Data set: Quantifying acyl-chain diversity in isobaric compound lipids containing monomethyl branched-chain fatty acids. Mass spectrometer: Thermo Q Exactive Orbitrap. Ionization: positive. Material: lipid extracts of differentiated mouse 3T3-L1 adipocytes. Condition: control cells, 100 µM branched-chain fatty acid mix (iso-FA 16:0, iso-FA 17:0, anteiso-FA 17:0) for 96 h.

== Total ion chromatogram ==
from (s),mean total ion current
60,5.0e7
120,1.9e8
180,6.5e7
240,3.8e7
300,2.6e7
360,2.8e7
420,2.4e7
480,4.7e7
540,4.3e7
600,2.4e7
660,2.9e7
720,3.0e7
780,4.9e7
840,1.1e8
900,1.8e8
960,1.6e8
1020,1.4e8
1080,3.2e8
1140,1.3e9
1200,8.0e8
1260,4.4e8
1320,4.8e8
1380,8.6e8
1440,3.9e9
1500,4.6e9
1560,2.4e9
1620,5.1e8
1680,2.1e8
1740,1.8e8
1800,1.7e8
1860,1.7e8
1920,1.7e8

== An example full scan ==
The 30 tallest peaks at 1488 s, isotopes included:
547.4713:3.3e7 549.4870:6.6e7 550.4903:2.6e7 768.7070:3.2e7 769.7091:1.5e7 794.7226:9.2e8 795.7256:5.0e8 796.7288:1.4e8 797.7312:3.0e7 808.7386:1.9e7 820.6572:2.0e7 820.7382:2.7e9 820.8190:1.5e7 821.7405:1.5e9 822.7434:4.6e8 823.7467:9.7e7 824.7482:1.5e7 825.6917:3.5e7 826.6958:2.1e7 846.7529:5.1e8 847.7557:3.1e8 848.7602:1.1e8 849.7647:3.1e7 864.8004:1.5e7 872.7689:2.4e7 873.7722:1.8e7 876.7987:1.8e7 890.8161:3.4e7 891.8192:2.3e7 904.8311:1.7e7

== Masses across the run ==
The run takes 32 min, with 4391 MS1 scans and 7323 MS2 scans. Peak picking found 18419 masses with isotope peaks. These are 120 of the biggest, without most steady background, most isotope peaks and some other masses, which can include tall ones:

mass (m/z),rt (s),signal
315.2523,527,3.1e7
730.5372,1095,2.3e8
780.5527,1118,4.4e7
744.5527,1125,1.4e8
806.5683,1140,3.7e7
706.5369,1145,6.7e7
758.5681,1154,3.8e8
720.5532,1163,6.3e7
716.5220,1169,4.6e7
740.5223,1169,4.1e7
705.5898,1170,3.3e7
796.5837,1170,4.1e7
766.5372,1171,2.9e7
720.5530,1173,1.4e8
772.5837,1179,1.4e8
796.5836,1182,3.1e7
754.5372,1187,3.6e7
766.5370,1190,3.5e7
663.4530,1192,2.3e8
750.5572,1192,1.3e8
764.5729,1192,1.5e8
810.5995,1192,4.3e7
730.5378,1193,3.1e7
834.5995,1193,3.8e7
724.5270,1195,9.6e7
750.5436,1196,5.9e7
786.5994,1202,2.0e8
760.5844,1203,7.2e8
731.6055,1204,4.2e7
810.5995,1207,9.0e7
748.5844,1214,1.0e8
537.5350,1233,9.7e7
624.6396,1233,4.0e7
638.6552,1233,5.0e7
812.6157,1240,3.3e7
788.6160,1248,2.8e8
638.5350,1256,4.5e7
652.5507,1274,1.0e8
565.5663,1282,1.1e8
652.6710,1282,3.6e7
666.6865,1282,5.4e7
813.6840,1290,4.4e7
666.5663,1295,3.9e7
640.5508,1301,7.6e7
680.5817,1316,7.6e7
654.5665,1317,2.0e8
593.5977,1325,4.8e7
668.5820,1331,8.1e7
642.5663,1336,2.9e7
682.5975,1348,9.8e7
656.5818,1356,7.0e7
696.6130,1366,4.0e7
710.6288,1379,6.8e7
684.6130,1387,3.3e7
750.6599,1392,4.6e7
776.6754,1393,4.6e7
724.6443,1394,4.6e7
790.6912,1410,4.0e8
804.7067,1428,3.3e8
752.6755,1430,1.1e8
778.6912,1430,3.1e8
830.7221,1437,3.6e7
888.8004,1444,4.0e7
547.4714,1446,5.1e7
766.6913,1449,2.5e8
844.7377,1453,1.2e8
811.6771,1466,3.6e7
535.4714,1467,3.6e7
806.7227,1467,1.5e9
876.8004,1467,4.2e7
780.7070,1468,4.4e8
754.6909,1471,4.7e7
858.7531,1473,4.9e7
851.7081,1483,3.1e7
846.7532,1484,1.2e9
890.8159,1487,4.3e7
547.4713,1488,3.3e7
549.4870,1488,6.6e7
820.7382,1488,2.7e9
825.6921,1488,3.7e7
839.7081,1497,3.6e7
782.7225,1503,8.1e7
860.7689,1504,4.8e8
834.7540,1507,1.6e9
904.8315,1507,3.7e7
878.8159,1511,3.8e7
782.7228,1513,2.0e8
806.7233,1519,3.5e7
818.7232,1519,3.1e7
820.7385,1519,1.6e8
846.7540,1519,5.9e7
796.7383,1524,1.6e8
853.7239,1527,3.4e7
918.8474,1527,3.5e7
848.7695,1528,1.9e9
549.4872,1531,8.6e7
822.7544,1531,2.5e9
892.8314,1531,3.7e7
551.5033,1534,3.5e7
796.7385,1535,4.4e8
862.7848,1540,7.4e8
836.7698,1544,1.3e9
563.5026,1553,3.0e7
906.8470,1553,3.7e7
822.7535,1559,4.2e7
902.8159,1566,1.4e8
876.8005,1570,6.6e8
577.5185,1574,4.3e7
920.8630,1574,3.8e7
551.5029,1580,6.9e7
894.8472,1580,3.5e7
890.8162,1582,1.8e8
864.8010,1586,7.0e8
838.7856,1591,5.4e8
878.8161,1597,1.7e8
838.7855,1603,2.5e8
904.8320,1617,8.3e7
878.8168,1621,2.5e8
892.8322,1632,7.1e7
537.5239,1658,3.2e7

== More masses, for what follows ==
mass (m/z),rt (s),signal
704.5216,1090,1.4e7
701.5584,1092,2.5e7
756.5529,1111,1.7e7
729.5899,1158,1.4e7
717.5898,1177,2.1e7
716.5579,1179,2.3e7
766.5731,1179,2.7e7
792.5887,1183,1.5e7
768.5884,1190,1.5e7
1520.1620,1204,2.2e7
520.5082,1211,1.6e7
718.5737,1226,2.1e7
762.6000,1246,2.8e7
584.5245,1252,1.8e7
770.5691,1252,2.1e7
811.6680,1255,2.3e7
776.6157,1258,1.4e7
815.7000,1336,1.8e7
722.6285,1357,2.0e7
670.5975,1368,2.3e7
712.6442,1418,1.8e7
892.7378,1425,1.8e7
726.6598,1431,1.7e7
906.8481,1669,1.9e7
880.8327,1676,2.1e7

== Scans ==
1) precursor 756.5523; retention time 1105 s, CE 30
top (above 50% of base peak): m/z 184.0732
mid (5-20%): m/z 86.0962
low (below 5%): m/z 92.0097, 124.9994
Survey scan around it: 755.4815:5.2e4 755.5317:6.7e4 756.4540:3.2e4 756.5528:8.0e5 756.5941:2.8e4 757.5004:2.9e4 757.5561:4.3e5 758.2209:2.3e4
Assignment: Lipid: PC 34:3 (C42H78NO8P, [M+H]+). Only the total of carbons and double bonds is known.
Annotated peaks:
  m/z 184.0732 C5H15NO4P+
  m/z 124.9994 C2H6O4P+
  m/z 86.0962 C5H12N+

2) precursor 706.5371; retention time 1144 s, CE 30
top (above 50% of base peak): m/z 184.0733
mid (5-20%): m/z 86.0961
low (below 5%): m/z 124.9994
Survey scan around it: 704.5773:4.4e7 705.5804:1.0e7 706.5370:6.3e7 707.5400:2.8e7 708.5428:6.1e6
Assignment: [M+H]+ of PC 30:0, C38H76NO8P.
Annotated peaks:
  m/z 184.0733 C5H15NO4P+
  m/z 86.0961 C5H12N+

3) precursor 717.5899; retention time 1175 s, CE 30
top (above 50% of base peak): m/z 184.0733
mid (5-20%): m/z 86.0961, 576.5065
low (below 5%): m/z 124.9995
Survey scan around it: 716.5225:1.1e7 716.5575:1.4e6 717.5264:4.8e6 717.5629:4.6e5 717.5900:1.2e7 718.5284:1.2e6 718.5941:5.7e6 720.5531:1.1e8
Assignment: Fragments are those of a sphingomyelin. Mass fits SM 35:1;O2, C40H81N2O6P, as [M+H]+.
Annotated peaks:
  m/z 184.0733 C5H15NO4P+
  m/z 86.0961 C5H12N+

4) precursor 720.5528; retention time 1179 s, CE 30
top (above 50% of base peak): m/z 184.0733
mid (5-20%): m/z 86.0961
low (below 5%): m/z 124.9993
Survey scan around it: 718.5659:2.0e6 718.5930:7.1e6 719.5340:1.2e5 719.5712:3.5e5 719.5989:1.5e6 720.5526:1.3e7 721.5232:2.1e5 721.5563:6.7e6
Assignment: Level 3: PC 31:0 | C39H78NO8P | [M+H]+.
Annotated peaks:
  m/z 184.0733 C5H15NO4P+
  m/z 86.0961 C5H12N+

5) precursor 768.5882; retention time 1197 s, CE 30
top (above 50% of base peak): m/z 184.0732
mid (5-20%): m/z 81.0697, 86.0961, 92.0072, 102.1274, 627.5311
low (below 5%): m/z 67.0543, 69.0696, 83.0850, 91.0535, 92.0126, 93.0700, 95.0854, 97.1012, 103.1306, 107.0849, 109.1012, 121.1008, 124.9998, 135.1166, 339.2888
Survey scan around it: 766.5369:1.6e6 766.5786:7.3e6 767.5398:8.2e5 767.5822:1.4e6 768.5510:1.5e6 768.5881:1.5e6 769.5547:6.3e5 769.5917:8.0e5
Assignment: ether phosphatidylcholine; PC O-36:4; C44H82NO7P; [M+H]+.
Annotated peaks:
  m/z 627.5311 C41H71O4+
  m/z 184.0732 C5H15NO4P+
  m/z 135.1166 C10H15+
  m/z 121.1008 C9H13+
  m/z 102.1274 C6H16N+
  m/z 95.0854 C7H11+
  m/z 93.0700 C7H9+
  m/z 86.0961 C5H12N+
  m/z 81.0697 C6H9+
  m/z 69.0696 C5H9+
  m/z 67.0543 C5H7+

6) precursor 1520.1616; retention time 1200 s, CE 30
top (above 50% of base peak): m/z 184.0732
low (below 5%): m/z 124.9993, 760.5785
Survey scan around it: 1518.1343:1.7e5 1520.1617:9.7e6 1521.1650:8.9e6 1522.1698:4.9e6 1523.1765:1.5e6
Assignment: Likely the lipid PC 34:1 (C42H82NO8P, [2M+H]+). Another ion of the same compound would help confirm this.
Annotated peaks:
  m/z 184.0732 C5H15NO4P+
  m/z 124.9993 C2H6O4P+

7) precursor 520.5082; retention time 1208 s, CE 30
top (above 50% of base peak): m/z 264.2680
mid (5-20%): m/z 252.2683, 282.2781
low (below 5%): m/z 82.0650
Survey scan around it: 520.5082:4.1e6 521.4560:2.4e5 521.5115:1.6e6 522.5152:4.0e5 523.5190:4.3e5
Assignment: Level 3: Cer 18:1;O2/16:0 | C34H67NO3 | [M+H-H2O]+.
Annotated peaks:
  m/z 282.2781 C18H36NO+
  m/z 264.2680 C18H34N+
  m/z 252.2683 C17H34N+

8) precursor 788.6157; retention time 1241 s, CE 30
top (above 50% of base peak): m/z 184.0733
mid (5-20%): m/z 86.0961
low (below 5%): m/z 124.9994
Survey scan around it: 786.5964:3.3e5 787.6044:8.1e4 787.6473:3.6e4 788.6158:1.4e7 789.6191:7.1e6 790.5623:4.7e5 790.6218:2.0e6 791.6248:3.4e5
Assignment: [M+H]+ of PC 36:1, C44H86NO8P.
Annotated peaks:
  m/z 184.0733 C5H15NO4P+
  m/z 86.0961 C5H12N+

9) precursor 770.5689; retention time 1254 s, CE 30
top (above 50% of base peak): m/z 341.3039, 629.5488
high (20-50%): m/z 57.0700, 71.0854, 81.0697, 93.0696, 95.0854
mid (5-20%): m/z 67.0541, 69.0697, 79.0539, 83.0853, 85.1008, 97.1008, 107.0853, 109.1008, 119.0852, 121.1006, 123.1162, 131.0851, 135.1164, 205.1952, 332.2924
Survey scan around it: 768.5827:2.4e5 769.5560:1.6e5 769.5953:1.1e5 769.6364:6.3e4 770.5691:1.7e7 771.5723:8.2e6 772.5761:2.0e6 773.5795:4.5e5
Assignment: Lipid: PE 38:3 (C43H80NO8P, [M+H]+).
Annotated peaks:
  m/z 629.5488 C41H73O4+
  m/z 341.3039 C21H41O3+
  m/z 205.1952 C15H25+
  m/z 135.1164 C10H15+
  m/z 131.0851 C10H11+
  m/z 123.1162 C9H15+
  m/z 121.1006 C9H13+
  m/z 119.0852 C9H11+
  m/z 109.1008 C8H13+
  m/z 107.0853 C8H11+
  m/z 97.1008 C7H13+
  m/z 95.0854 C7H11+
  m/z 93.0696 C7H9+
  m/z 85.1008 C6H13+
  m/z 83.0853 C6H11+
  m/z 81.0697 C6H9+
  m/z 79.0539 C6H7+
  m/z 71.0854 C5H11+
  m/z 69.0697 C5H9+
  m/z 67.0541 C5H7+
  m/z 57.0700 C4H9+

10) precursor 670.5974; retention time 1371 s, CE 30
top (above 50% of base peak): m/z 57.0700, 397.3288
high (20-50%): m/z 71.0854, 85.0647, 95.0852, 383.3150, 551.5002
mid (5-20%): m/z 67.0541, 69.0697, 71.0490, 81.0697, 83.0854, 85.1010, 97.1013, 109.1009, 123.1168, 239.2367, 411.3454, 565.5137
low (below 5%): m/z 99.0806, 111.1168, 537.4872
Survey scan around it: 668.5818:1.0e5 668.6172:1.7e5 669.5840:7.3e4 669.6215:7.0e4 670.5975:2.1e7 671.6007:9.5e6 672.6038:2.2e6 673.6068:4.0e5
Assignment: triacylglycerol; TG 37:0; C40H76O6; [M+NH4]+.
Annotated peaks:
  m/z 551.5002 C35H67O4+
  m/z 537.4872 C34H65O4+
  m/z 411.3454 C25H47O4+
  m/z 397.3288 C24H45O4+
  m/z 383.3150 C23H43O4+
  m/z 239.2367 C16H31O+
  m/z 123.1168 C9H15+
  m/z 109.1009 C8H13+
  m/z 99.0806 C6H11O+
  m/z 97.1013 C7H13+
  m/z 95.0852 C7H11+
  m/z 85.1010 C6H13+
  m/z 85.0647 C5H9O+
  m/z 83.0854 C6H11+
  m/z 81.0697 C6H9+
  m/z 71.0854 C5H11+
  m/z 71.0490 C4H7O+
  m/z 69.0697 C5H9+
  m/z 67.0541 C5H7+
  m/z 57.0700 C4H9+

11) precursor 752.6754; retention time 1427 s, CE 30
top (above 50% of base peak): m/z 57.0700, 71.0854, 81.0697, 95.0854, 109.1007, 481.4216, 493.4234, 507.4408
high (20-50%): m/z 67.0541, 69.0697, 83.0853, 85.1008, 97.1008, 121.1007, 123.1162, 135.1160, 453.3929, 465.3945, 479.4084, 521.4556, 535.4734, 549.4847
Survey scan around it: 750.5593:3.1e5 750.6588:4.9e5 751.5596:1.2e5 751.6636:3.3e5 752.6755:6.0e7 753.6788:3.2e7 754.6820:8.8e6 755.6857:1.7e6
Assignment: triacylglycerol; TG 43:1; C46H86O6; [M+NH4]+.
Annotated peaks:
  m/z 549.4847 C35H65O4+
  m/z 521.4556 C33H61O4+
  m/z 507.4408 C32H59O4+
  m/z 493.4234 C31H57O4+
  m/z 479.4084 C30H55O4+
  m/z 453.3929 C28H53O4+
  m/z 135.1160 C10H15+
  m/z 123.1162 C9H15+
  m/z 121.1007 C9H13+
  m/z 109.1007 C8H13+
  m/z 97.1008 C7H13+
  m/z 95.0854 C7H11+
  m/z 85.1008 C6H13+
  m/z 83.0853 C6H11+
  m/z 81.0697 C6H9+
  m/z 71.0854 C5H11+
  m/z 69.0697 C5H9+
  m/z 67.0541 C5H7+
  m/z 57.0700 C4H9+

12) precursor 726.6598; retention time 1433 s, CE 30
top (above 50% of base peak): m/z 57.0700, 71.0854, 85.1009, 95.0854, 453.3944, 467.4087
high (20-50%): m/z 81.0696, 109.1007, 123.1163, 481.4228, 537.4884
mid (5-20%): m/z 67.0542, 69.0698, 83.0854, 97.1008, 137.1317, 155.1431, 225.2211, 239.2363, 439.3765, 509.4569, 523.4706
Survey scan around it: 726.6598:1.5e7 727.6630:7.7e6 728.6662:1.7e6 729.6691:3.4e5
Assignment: [M+NH4]+ of TG 41:0, C44H84O6 (rule-based lipid annotation).
Annotated peaks:
  m/z 523.4706 C33H63O4+
  m/z 509.4569 C32H61O4+
  m/z 481.4228 C30H57O4+
  m/z 467.4087 C29H55O4+
  m/z 439.3765 C27H51O4+
  m/z 239.2363 C16H31O+
  m/z 225.2211 C15H29O+
  m/z 155.1431 C10H19O+
  m/z 137.1317 C10H17+
  m/z 123.1163 C9H15+
  m/z 109.1007 C8H13+
  m/z 97.1008 C7H13+
  m/z 95.0854 C7H11+
  m/z 85.1009 C6H13+
  m/z 83.0854 C6H11+
  m/z 81.0696 C6H9+
  m/z 71.0854 C5H11+
  m/z 69.0698 C5H9+
  m/z 67.0542 C5H7+
  m/z 57.0700 C4H9+

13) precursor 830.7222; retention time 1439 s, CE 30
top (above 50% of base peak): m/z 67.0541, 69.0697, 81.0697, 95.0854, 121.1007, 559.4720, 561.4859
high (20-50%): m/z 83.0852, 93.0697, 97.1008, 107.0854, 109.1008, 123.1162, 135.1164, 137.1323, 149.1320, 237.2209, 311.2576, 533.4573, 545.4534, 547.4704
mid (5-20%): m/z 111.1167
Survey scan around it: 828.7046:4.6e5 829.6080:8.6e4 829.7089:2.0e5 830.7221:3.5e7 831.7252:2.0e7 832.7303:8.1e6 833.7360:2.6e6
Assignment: triacylglycerol; TG 49:4; C52H92O6; [M+NH4]+.
Annotated peaks:
  m/z 561.4859 C36H65O4+
  m/z 559.4720 C36H63O4+
  m/z 547.4704 C35H63O4+
  m/z 545.4534 C35H61O4+
  m/z 311.2576 C19H35O3+
  m/z 237.2209 C16H29O+
  m/z 149.1320 C11H17+
  m/z 137.1323 C10H17+
  m/z 135.1164 C10H15+
  m/z 123.1162 C9H15+
  m/z 121.1007 C9H13+
  m/z 111.1167 C8H15+
  m/z 109.1008 C8H13+
  m/z 107.0854 C8H11+
  m/z 97.1008 C7H13+
  m/z 95.0854 C7H11+
  m/z 93.0697 C7H9+
  m/z 83.0852 C6H11+
  m/z 81.0697 C6H9+
  m/z 69.0697 C5H9+
  m/z 67.0541 C5H7+

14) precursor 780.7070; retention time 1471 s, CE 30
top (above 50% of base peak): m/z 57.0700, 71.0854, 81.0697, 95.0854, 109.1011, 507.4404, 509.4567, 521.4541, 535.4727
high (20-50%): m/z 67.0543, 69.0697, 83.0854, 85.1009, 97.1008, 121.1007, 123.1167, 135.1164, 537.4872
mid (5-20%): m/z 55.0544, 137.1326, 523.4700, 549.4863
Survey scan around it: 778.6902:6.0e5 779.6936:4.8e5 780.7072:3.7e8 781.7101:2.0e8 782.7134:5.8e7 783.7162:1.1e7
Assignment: [M+NH4]+ of TG 45:1, C48H90O6 (rule-based lipid annotation).
Annotated peaks:
  m/z 549.4863 C35H65O4+
  m/z 537.4872 C34H65O4+
  m/z 535.4727 C34H63O4+
  m/z 523.4700 C33H63O4+
  m/z 521.4541 C33H61O4+
  m/z 509.4567 C32H61O4+
  m/z 507.4404 C32H59O4+
  m/z 137.1326 C10H17+
  m/z 135.1164 C10H15+
  m/z 123.1167 C9H15+
  m/z 121.1007 C9H13+
  m/z 109.1011 C8H13+
  m/z 97.1008 C7H13+
  m/z 95.0854 C7H11+
  m/z 85.1009 C6H13+
  m/z 83.0854 C6H11+
  m/z 81.0697 C6H9+
  m/z 71.0854 C5H11+
  m/z 69.0697 C5H9+
  m/z 67.0543 C5H7+
  m/z 57.0700 C4H9+
  m/z 55.0544 C4H7+

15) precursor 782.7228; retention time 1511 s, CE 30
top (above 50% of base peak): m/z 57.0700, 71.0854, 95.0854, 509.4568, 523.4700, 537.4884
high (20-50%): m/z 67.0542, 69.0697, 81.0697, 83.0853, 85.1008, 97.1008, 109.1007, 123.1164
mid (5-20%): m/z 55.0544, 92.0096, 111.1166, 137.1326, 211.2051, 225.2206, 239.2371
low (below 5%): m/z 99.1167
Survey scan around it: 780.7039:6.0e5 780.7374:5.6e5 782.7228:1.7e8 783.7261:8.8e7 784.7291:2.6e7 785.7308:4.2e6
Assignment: Lipid: TG 45:0 (C48H92O6, [M+NH4]+).
Annotated peaks:
  m/z 523.4700 C33H63O4+
  m/z 509.4568 C32H61O4+
  m/z 239.2371 C16H31O+
  m/z 225.2206 C15H29O+
  m/z 211.2051 C14H27O+
  m/z 137.1326 C10H17+
  m/z 123.1164 C9H15+
  m/z 111.1166 C8H15+
  m/z 109.1007 C8H13+
  m/z 97.1008 C7H13+
  m/z 95.0854 C7H11+
  m/z 85.1008 C6H13+
  m/z 83.0853 C6H11+
  m/z 81.0697 C6H9+
  m/z 71.0854 C5H11+
  m/z 69.0697 C5H9+
  m/z 67.0542 C5H7+
  m/z 57.0700 C4H9+
  m/z 55.0544 C4H7+

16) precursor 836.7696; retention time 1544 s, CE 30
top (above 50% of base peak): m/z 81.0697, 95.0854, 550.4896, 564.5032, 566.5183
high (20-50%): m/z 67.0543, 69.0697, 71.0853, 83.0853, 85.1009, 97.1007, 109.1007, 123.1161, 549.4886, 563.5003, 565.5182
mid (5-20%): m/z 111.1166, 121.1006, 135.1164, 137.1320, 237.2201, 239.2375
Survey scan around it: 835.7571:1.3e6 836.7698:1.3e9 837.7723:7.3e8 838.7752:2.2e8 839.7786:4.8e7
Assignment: Level 3: TG 49:1 | C52H98O6 | [M+NH4]+.
Annotated peaks:
  m/z 565.5182 C36H69O4+
  m/z 563.5003 C36H67O4+
  m/z 237.2201 C16H29O+
  m/z 137.1320 C10H17+
  m/z 135.1164 C10H15+
  m/z 123.1161 C9H15+
  m/z 121.1006 C9H13+
  m/z 111.1166 C8H15+
  m/z 109.1007 C8H13+
  m/z 97.1007 C7H13+
  m/z 95.0854 C7H11+
  m/z 85.1009 C6H13+
  m/z 83.0853 C6H11+
  m/z 81.0697 C6H9+
  m/z 71.0853 C5H11+
  m/z 69.0697 C5H9+
  m/z 67.0543 C5H7+

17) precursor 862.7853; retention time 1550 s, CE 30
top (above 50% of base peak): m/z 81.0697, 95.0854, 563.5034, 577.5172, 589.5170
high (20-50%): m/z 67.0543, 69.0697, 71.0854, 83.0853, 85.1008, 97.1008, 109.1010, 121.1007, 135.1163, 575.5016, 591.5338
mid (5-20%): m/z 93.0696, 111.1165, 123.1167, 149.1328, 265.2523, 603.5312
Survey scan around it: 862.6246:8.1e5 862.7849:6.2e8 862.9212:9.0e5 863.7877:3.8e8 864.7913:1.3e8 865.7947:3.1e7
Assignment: Lipid: TG 51:2 (C54H100O6, [M+NH4]+). Only the total of carbons and double bonds is known.
Annotated peaks:
  m/z 603.5312 C39H71O4+
  m/z 591.5338 C38H71O4+
  m/z 589.5170 C38H69O4+
  m/z 577.5172 C37H69O4+
  m/z 575.5016 C37H67O4+
  m/z 563.5034 C36H67O4+
  m/z 265.2523 C18H33O+
  m/z 149.1328 C11H17+
  m/z 135.1163 C10H15+
  m/z 123.1167 C9H15+
  m/z 121.1007 C9H13+
  m/z 111.1165 C8H15+
  m/z 109.1010 C8H13+
  m/z 97.1008 C7H13+
  m/z 95.0854 C7H11+
  m/z 93.0696 C7H9+
  m/z 85.1008 C6H13+
  m/z 83.0853 C6H11+
  m/z 81.0697 C6H9+
  m/z 71.0854 C5H11+
  m/z 69.0697 C5H9+
  m/z 67.0543 C5H7+

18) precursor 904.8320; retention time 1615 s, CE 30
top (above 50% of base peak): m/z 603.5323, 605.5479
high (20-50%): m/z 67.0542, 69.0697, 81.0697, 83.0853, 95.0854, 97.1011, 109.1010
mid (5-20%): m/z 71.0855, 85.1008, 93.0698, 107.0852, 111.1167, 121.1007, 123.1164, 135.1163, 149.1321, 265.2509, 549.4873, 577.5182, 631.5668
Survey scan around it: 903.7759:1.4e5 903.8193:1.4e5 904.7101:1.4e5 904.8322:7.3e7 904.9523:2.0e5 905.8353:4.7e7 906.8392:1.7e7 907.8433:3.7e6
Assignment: Level 3: TG 54:2 | C57H106O6 | [M+NH4]+.
Annotated peaks:
  m/z 605.5479 C39H73O4+
  m/z 603.5323 C39H71O4+
  m/z 577.5182 C37H69O4+
  m/z 549.4873 C35H65O4+
  m/z 149.1321 C11H17+
  m/z 135.1163 C10H15+
  m/z 123.1164 C9H15+
  m/z 121.1007 C9H13+
  m/z 111.1167 C8H15+
  m/z 109.1010 C8H13+
  m/z 107.0852 C8H11+
  m/z 97.1011 C7H13+
  m/z 95.0854 C7H11+
  m/z 93.0698 C7H9+
  m/z 85.1008 C6H13+
  m/z 83.0853 C6H11+
  m/z 81.0697 C6H9+
  m/z 71.0855 C5H11+
  m/z 69.0697 C5H9+
  m/z 67.0542 C5H7+

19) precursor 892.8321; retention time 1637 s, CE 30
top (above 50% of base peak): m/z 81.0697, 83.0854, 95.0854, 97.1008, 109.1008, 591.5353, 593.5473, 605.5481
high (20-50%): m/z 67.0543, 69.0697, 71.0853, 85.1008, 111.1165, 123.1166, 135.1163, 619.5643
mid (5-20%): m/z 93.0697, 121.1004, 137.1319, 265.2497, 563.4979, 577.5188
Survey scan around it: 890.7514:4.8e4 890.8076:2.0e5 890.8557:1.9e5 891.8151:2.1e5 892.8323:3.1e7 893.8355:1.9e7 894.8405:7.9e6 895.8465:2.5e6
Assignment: Lipid: TG 53:1 (C56H106O6, [M+NH4]+).
Annotated peaks:
  m/z 619.5643 C40H75O4+
  m/z 605.5481 C39H73O4+
  m/z 593.5473 C38H73O4+
  m/z 591.5353 C38H71O4+
  m/z 577.5188 C37H69O4+
  m/z 137.1319 C10H17+
  m/z 135.1163 C10H15+
  m/z 123.1166 C9H15+
  m/z 121.1004 C9H13+
  m/z 111.1165 C8H15+
  m/z 109.1008 C8H13+
  m/z 97.1008 C7H13+
  m/z 95.0854 C7H11+
  m/z 93.0697 C7H9+
  m/z 85.1008 C6H13+
  m/z 83.0854 C6H11+
  m/z 81.0697 C6H9+
  m/z 71.0853 C5H11+
  m/z 69.0697 C5H9+
  m/z 67.0543 C5H7+

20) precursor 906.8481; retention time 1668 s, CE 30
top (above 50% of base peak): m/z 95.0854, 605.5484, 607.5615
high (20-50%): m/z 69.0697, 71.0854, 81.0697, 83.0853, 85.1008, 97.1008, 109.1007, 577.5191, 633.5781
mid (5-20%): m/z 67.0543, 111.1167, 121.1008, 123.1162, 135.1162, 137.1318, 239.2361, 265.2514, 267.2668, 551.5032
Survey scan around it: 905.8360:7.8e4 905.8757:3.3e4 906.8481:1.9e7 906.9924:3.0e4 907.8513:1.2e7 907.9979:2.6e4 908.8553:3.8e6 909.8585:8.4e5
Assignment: Lipid: TG 54:1 (C57H108O6, [M+NH4]+).
Annotated peaks:
  m/z 633.5781 C41H77O4+
  m/z 605.5484 C39H73O4+
  m/z 577.5191 C37H69O4+
  m/z 551.5032 C35H67O4+
  m/z 267.2668 C18H35O+
  m/z 265.2514 C18H33O+
  m/z 239.2361 C16H31O+
  m/z 137.1318 C10H17+
  m/z 135.1162 C10H15+
  m/z 123.1162 C9H15+
  m/z 121.1008 C9H13+
  m/z 111.1167 C8H15+
  m/z 109.1007 C8H13+
  m/z 97.1008 C7H13+
  m/z 95.0854 C7H11+
  m/z 85.1008 C6H13+
  m/z 83.0853 C6H11+
  m/z 81.0697 C6H9+
  m/z 71.0854 C5H11+
  m/z 69.0697 C5H9+
  m/z 67.0543 C5H7+

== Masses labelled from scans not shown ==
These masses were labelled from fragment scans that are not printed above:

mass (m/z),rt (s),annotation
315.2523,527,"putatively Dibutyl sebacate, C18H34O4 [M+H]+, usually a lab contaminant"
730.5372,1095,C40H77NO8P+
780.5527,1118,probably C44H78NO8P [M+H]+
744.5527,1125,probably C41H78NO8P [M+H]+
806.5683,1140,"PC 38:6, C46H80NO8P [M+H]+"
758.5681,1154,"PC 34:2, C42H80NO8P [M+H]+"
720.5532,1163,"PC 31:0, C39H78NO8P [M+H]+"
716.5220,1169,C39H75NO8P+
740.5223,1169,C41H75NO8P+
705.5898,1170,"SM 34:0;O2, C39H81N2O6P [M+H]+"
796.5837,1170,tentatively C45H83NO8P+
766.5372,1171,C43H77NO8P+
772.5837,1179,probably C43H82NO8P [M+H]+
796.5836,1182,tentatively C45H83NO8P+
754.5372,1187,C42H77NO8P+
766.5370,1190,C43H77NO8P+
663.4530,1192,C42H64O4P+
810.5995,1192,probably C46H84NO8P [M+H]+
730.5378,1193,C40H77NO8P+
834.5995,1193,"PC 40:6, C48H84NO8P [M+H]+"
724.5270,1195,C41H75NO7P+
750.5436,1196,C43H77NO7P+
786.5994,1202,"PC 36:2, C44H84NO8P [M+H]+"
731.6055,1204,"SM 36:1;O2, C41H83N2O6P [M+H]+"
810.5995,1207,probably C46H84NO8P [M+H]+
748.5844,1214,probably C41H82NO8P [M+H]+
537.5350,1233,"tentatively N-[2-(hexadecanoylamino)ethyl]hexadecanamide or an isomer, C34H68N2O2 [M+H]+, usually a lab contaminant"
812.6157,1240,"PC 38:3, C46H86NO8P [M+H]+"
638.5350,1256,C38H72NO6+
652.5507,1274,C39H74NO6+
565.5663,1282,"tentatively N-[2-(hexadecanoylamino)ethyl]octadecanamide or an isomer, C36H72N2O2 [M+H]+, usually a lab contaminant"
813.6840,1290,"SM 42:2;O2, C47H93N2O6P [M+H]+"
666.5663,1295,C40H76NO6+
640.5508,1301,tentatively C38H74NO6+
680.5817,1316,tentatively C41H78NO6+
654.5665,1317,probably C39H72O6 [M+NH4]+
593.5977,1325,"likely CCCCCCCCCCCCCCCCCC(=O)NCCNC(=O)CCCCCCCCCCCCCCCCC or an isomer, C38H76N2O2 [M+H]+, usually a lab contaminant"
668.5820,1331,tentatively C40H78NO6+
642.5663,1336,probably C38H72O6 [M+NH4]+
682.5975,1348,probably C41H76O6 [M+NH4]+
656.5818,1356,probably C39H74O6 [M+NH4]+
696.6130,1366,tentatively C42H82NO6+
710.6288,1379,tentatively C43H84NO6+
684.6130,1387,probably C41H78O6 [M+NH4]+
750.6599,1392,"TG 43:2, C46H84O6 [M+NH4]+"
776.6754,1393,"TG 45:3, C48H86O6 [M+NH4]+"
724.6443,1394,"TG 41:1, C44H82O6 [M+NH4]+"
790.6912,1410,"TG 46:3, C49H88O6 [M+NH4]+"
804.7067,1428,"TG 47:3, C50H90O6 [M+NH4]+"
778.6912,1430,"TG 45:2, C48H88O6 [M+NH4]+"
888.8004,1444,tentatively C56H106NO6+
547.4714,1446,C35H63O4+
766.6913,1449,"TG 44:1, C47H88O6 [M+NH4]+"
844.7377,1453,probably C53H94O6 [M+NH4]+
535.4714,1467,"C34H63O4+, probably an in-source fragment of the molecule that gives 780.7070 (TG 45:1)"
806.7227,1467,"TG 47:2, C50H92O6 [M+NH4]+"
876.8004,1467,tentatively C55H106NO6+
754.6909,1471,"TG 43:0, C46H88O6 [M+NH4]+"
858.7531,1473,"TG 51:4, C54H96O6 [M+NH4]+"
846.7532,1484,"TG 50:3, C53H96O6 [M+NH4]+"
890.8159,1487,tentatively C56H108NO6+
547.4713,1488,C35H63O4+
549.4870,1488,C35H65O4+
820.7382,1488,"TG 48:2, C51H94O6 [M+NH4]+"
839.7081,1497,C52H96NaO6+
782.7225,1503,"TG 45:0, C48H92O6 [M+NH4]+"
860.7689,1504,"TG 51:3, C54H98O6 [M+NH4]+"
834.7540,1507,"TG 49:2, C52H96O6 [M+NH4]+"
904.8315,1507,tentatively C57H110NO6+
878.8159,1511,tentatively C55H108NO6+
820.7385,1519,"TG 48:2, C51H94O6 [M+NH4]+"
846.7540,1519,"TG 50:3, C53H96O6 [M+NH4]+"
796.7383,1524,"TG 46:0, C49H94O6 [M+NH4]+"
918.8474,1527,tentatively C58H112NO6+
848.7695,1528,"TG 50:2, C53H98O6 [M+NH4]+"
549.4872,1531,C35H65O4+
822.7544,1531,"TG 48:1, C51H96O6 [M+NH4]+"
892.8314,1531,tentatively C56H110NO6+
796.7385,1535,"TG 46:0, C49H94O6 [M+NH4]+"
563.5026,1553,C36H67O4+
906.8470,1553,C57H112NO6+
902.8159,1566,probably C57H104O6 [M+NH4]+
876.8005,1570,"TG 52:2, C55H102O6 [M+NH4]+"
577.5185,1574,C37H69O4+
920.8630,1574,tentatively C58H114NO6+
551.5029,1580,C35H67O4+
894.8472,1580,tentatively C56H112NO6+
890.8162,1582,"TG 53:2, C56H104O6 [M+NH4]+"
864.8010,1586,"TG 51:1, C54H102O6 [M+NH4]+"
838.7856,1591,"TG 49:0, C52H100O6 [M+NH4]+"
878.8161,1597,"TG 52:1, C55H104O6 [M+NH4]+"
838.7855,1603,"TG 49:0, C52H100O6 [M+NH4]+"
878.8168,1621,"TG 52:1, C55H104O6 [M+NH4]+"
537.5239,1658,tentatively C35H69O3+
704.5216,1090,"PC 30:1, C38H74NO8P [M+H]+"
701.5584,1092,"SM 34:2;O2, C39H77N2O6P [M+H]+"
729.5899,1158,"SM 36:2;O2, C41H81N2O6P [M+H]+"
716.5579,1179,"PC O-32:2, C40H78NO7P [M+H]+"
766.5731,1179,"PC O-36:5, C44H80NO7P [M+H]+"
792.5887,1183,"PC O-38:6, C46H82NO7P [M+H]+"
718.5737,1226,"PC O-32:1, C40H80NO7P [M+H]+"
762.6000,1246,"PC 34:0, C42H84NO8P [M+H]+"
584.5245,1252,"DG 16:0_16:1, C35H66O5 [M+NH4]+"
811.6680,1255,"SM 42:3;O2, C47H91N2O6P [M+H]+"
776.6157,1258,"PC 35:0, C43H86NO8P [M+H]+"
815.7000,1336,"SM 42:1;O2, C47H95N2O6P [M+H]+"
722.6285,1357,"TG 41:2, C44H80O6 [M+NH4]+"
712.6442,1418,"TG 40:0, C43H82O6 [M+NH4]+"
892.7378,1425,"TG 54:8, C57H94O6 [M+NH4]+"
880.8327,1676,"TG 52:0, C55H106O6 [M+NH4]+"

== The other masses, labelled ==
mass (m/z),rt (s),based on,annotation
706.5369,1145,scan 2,"PC 30:0, C38H76NO8P [M+H]+"
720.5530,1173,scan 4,"PC 31:0, C39H78NO8P [M+H]+"
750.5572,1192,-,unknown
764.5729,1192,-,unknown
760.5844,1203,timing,probably [M+H]+ of the molecule that gives 1520.1620 (likely PC 34:1)
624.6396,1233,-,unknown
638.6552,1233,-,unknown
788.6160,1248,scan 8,"PC 36:1, C44H86NO8P [M+H]+"
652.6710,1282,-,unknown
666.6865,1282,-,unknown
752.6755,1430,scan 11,"TG 43:1, C46H86O6 [M+NH4]+"
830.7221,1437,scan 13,"TG 49:4, C52H92O6 [M+NH4]+"
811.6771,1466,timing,probably [M+Na]+ of the molecule that gives 806.7227 (TG 47:2)
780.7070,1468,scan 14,"TG 45:1, C48H90O6 [M+NH4]+"
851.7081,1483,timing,probably [M+Na]+ of the molecule that gives 846.7532 (TG 50:3)
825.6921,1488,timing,probably [M+Na]+ of the molecule that gives 820.7382 (TG 48:2)
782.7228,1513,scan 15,"TG 45:0, C48H92O6 [M+NH4]+"
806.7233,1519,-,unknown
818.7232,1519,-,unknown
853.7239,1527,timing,probably [M+Na]+ of the molecule that gives 848.7695 (TG 50:2)
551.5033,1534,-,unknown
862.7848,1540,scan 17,"TG 51:2, C54H100O6 [M+NH4]+"
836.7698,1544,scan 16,"TG 49:1, C52H98O6 [M+NH4]+"
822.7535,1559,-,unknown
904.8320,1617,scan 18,"TG 54:2, C57H106O6 [M+NH4]+"
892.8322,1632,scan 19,"TG 53:1, C56H106O6 [M+NH4]+"
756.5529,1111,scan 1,"PC 34:3, C42H78NO8P [M+H]+"
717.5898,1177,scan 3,"SM 35:1;O2, C40H81N2O6P [M+H]+"
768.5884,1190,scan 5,"PC O-36:4, C44H82NO7P [M+H]+"
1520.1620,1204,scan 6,"likely PC 34:1, C42H82NO8P [2M+H]+"
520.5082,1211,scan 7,"Cer 18:1;O2/16:0, C34H67NO3 [M+H-H2O]+"
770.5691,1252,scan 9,"PE 38:3, C43H80NO8P [M+H]+"
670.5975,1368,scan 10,"TG 37:0, C40H76O6 [M+NH4]+"
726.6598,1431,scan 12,"TG 41:0, C44H84O6 [M+NH4]+"
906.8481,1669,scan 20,"TG 54:1, C57H108O6 [M+NH4]+"

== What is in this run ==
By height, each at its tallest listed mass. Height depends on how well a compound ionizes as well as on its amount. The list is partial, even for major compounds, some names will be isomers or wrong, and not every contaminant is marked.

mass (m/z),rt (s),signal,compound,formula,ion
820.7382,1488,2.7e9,TG 48:2,C51H94O6,[M+NH4]+
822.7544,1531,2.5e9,TG 48:1,C51H96O6,[M+NH4]+
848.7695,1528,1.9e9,TG 50:2,C53H98O6,[M+NH4]+
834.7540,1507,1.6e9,TG 49:2,C52H96O6,[M+NH4]+
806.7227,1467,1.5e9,TG 47:2,C50H92O6,[M+NH4]+
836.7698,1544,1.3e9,TG 49:1,C52H98O6,[M+NH4]+
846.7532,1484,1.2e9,TG 50:3,C53H96O6,[M+NH4]+
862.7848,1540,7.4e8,TG 51:2,C54H100O6,[M+NH4]+
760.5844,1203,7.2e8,likely PC 34:1,C42H82NO8P,probably [M+H]+
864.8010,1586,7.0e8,TG 51:1,C54H102O6,[M+NH4]+
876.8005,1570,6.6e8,TG 52:2,C55H102O6,[M+NH4]+
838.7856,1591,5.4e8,TG 49:0,C52H100O6,[M+NH4]+
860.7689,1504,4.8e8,TG 51:3,C54H98O6,[M+NH4]+
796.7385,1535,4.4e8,TG 46:0,C49H94O6,[M+NH4]+
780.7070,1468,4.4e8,TG 45:1,C48H90O6,[M+NH4]+
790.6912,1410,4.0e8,TG 46:3,C49H88O6,[M+NH4]+
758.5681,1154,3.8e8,PC 34:2,C42H80NO8P,[M+H]+
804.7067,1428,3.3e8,TG 47:3,C50H90O6,[M+NH4]+
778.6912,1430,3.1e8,TG 45:2,C48H88O6,[M+NH4]+
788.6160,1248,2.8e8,PC 36:1,C44H86NO8P,[M+H]+
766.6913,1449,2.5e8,TG 44:1,C47H88O6,[M+NH4]+
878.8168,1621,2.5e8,TG 52:1,C55H104O6,[M+NH4]+
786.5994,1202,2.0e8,PC 36:2,C44H84NO8P,[M+H]+
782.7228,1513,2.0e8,TG 45:0,C48H92O6,[M+NH4]+
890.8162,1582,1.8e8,TG 53:2,C56H104O6,[M+NH4]+
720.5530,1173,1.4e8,PC 31:0,C39H78NO8P,[M+H]+
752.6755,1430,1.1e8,TG 43:1,C46H86O6,[M+NH4]+
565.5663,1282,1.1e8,"tentatively N-[2-(hexadecanoylamino)ethyl]octadecanamide or an isomer, usually a lab contaminant",C36H72N2O2,[M+H]+
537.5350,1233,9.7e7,"tentatively N-[2-(hexadecanoylamino)ethyl]hexadecanamide or an isomer, usually a lab contaminant",C34H68N2O2,[M+H]+
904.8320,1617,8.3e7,TG 54:2,C57H106O6,[M+NH4]+
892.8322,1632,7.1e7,TG 53:1,C56H106O6,[M+NH4]+
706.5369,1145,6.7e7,PC 30:0,C38H76NO8P,[M+H]+
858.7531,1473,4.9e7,TG 51:4,C54H96O6,[M+NH4]+
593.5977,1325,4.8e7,"likely CCCCCCCCCCCCCCCCCC(=O)NCCNC(=O)CCCCCCCCCCCCCCCCC or an isomer, usually a lab contaminant",C38H76N2O2,[M+H]+
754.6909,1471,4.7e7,TG 43:0,C46H88O6,[M+NH4]+
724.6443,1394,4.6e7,TG 41:1,C44H82O6,[M+NH4]+
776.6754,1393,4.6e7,TG 45:3,C48H86O6,[M+NH4]+
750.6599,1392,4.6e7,TG 43:2,C46H84O6,[M+NH4]+
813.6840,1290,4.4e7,SM 42:2;O2,C47H93N2O6P,[M+H]+
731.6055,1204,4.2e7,SM 36:1;O2,C41H83N2O6P,[M+H]+
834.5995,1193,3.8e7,PC 40:6,C48H84NO8P,[M+H]+
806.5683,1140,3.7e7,PC 38:6,C46H80NO8P,[M+H]+
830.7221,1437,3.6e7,TG 49:4,C52H92O6,[M+NH4]+
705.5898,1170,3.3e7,SM 34:0;O2,C39H81N2O6P,[M+H]+
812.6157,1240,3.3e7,PC 38:3,C46H86NO8P,[M+H]+
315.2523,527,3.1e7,"putatively Dibutyl sebacate, usually a lab contaminant",C18H34O4,[M+H]+
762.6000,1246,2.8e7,PC 34:0,C42H84NO8P,[M+H]+
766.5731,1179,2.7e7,PC O-36:5,C44H80NO7P,[M+H]+
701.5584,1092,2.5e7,SM 34:2;O2,C39H77N2O6P,[M+H]+
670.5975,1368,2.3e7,TG 37:0,C40H76O6,[M+NH4]+
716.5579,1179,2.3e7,PC O-32:2,C40H78NO7P,[M+H]+
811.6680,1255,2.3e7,SM 42:3;O2,C47H91N2O6P,[M+H]+
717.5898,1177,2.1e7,SM 35:1;O2,C40H81N2O6P,[M+H]+
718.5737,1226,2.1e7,PC O-32:1,C40H80NO7P,[M+H]+
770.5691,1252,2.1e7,PE 38:3,C43H80NO8P,[M+H]+
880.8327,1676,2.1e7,TG 52:0,C55H106O6,[M+NH4]+
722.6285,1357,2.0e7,TG 41:2,C44H80O6,[M+NH4]+
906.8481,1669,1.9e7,TG 54:1,C57H108O6,[M+NH4]+
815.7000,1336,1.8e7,SM 42:1;O2,C47H95N2O6P,[M+H]+
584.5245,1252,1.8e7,DG 16:0_16:1,C35H66O5,[M+NH4]+
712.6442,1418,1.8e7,TG 40:0,C43H82O6,[M+NH4]+
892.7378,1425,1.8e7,TG 54:8,C57H94O6,[M+NH4]+
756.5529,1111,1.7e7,PC 34:3,C42H78NO8P,[M+H]+
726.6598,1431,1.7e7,TG 41:0,C44H84O6,[M+NH4]+
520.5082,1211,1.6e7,Cer 18:1;O2/16:0,C34H67NO3,[M+H-H2O]+
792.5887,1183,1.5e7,PC O-38:6,C46H82NO7P,[M+H]+
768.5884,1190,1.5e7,PC O-36:4,C44H82NO7P,[M+H]+
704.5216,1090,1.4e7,PC 30:1,C38H74NO8P,[M+H]+
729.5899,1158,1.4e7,SM 36:2;O2,C41H81N2O6P,[M+H]+
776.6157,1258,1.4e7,PC 35:0,C43H86NO8P,[M+H]+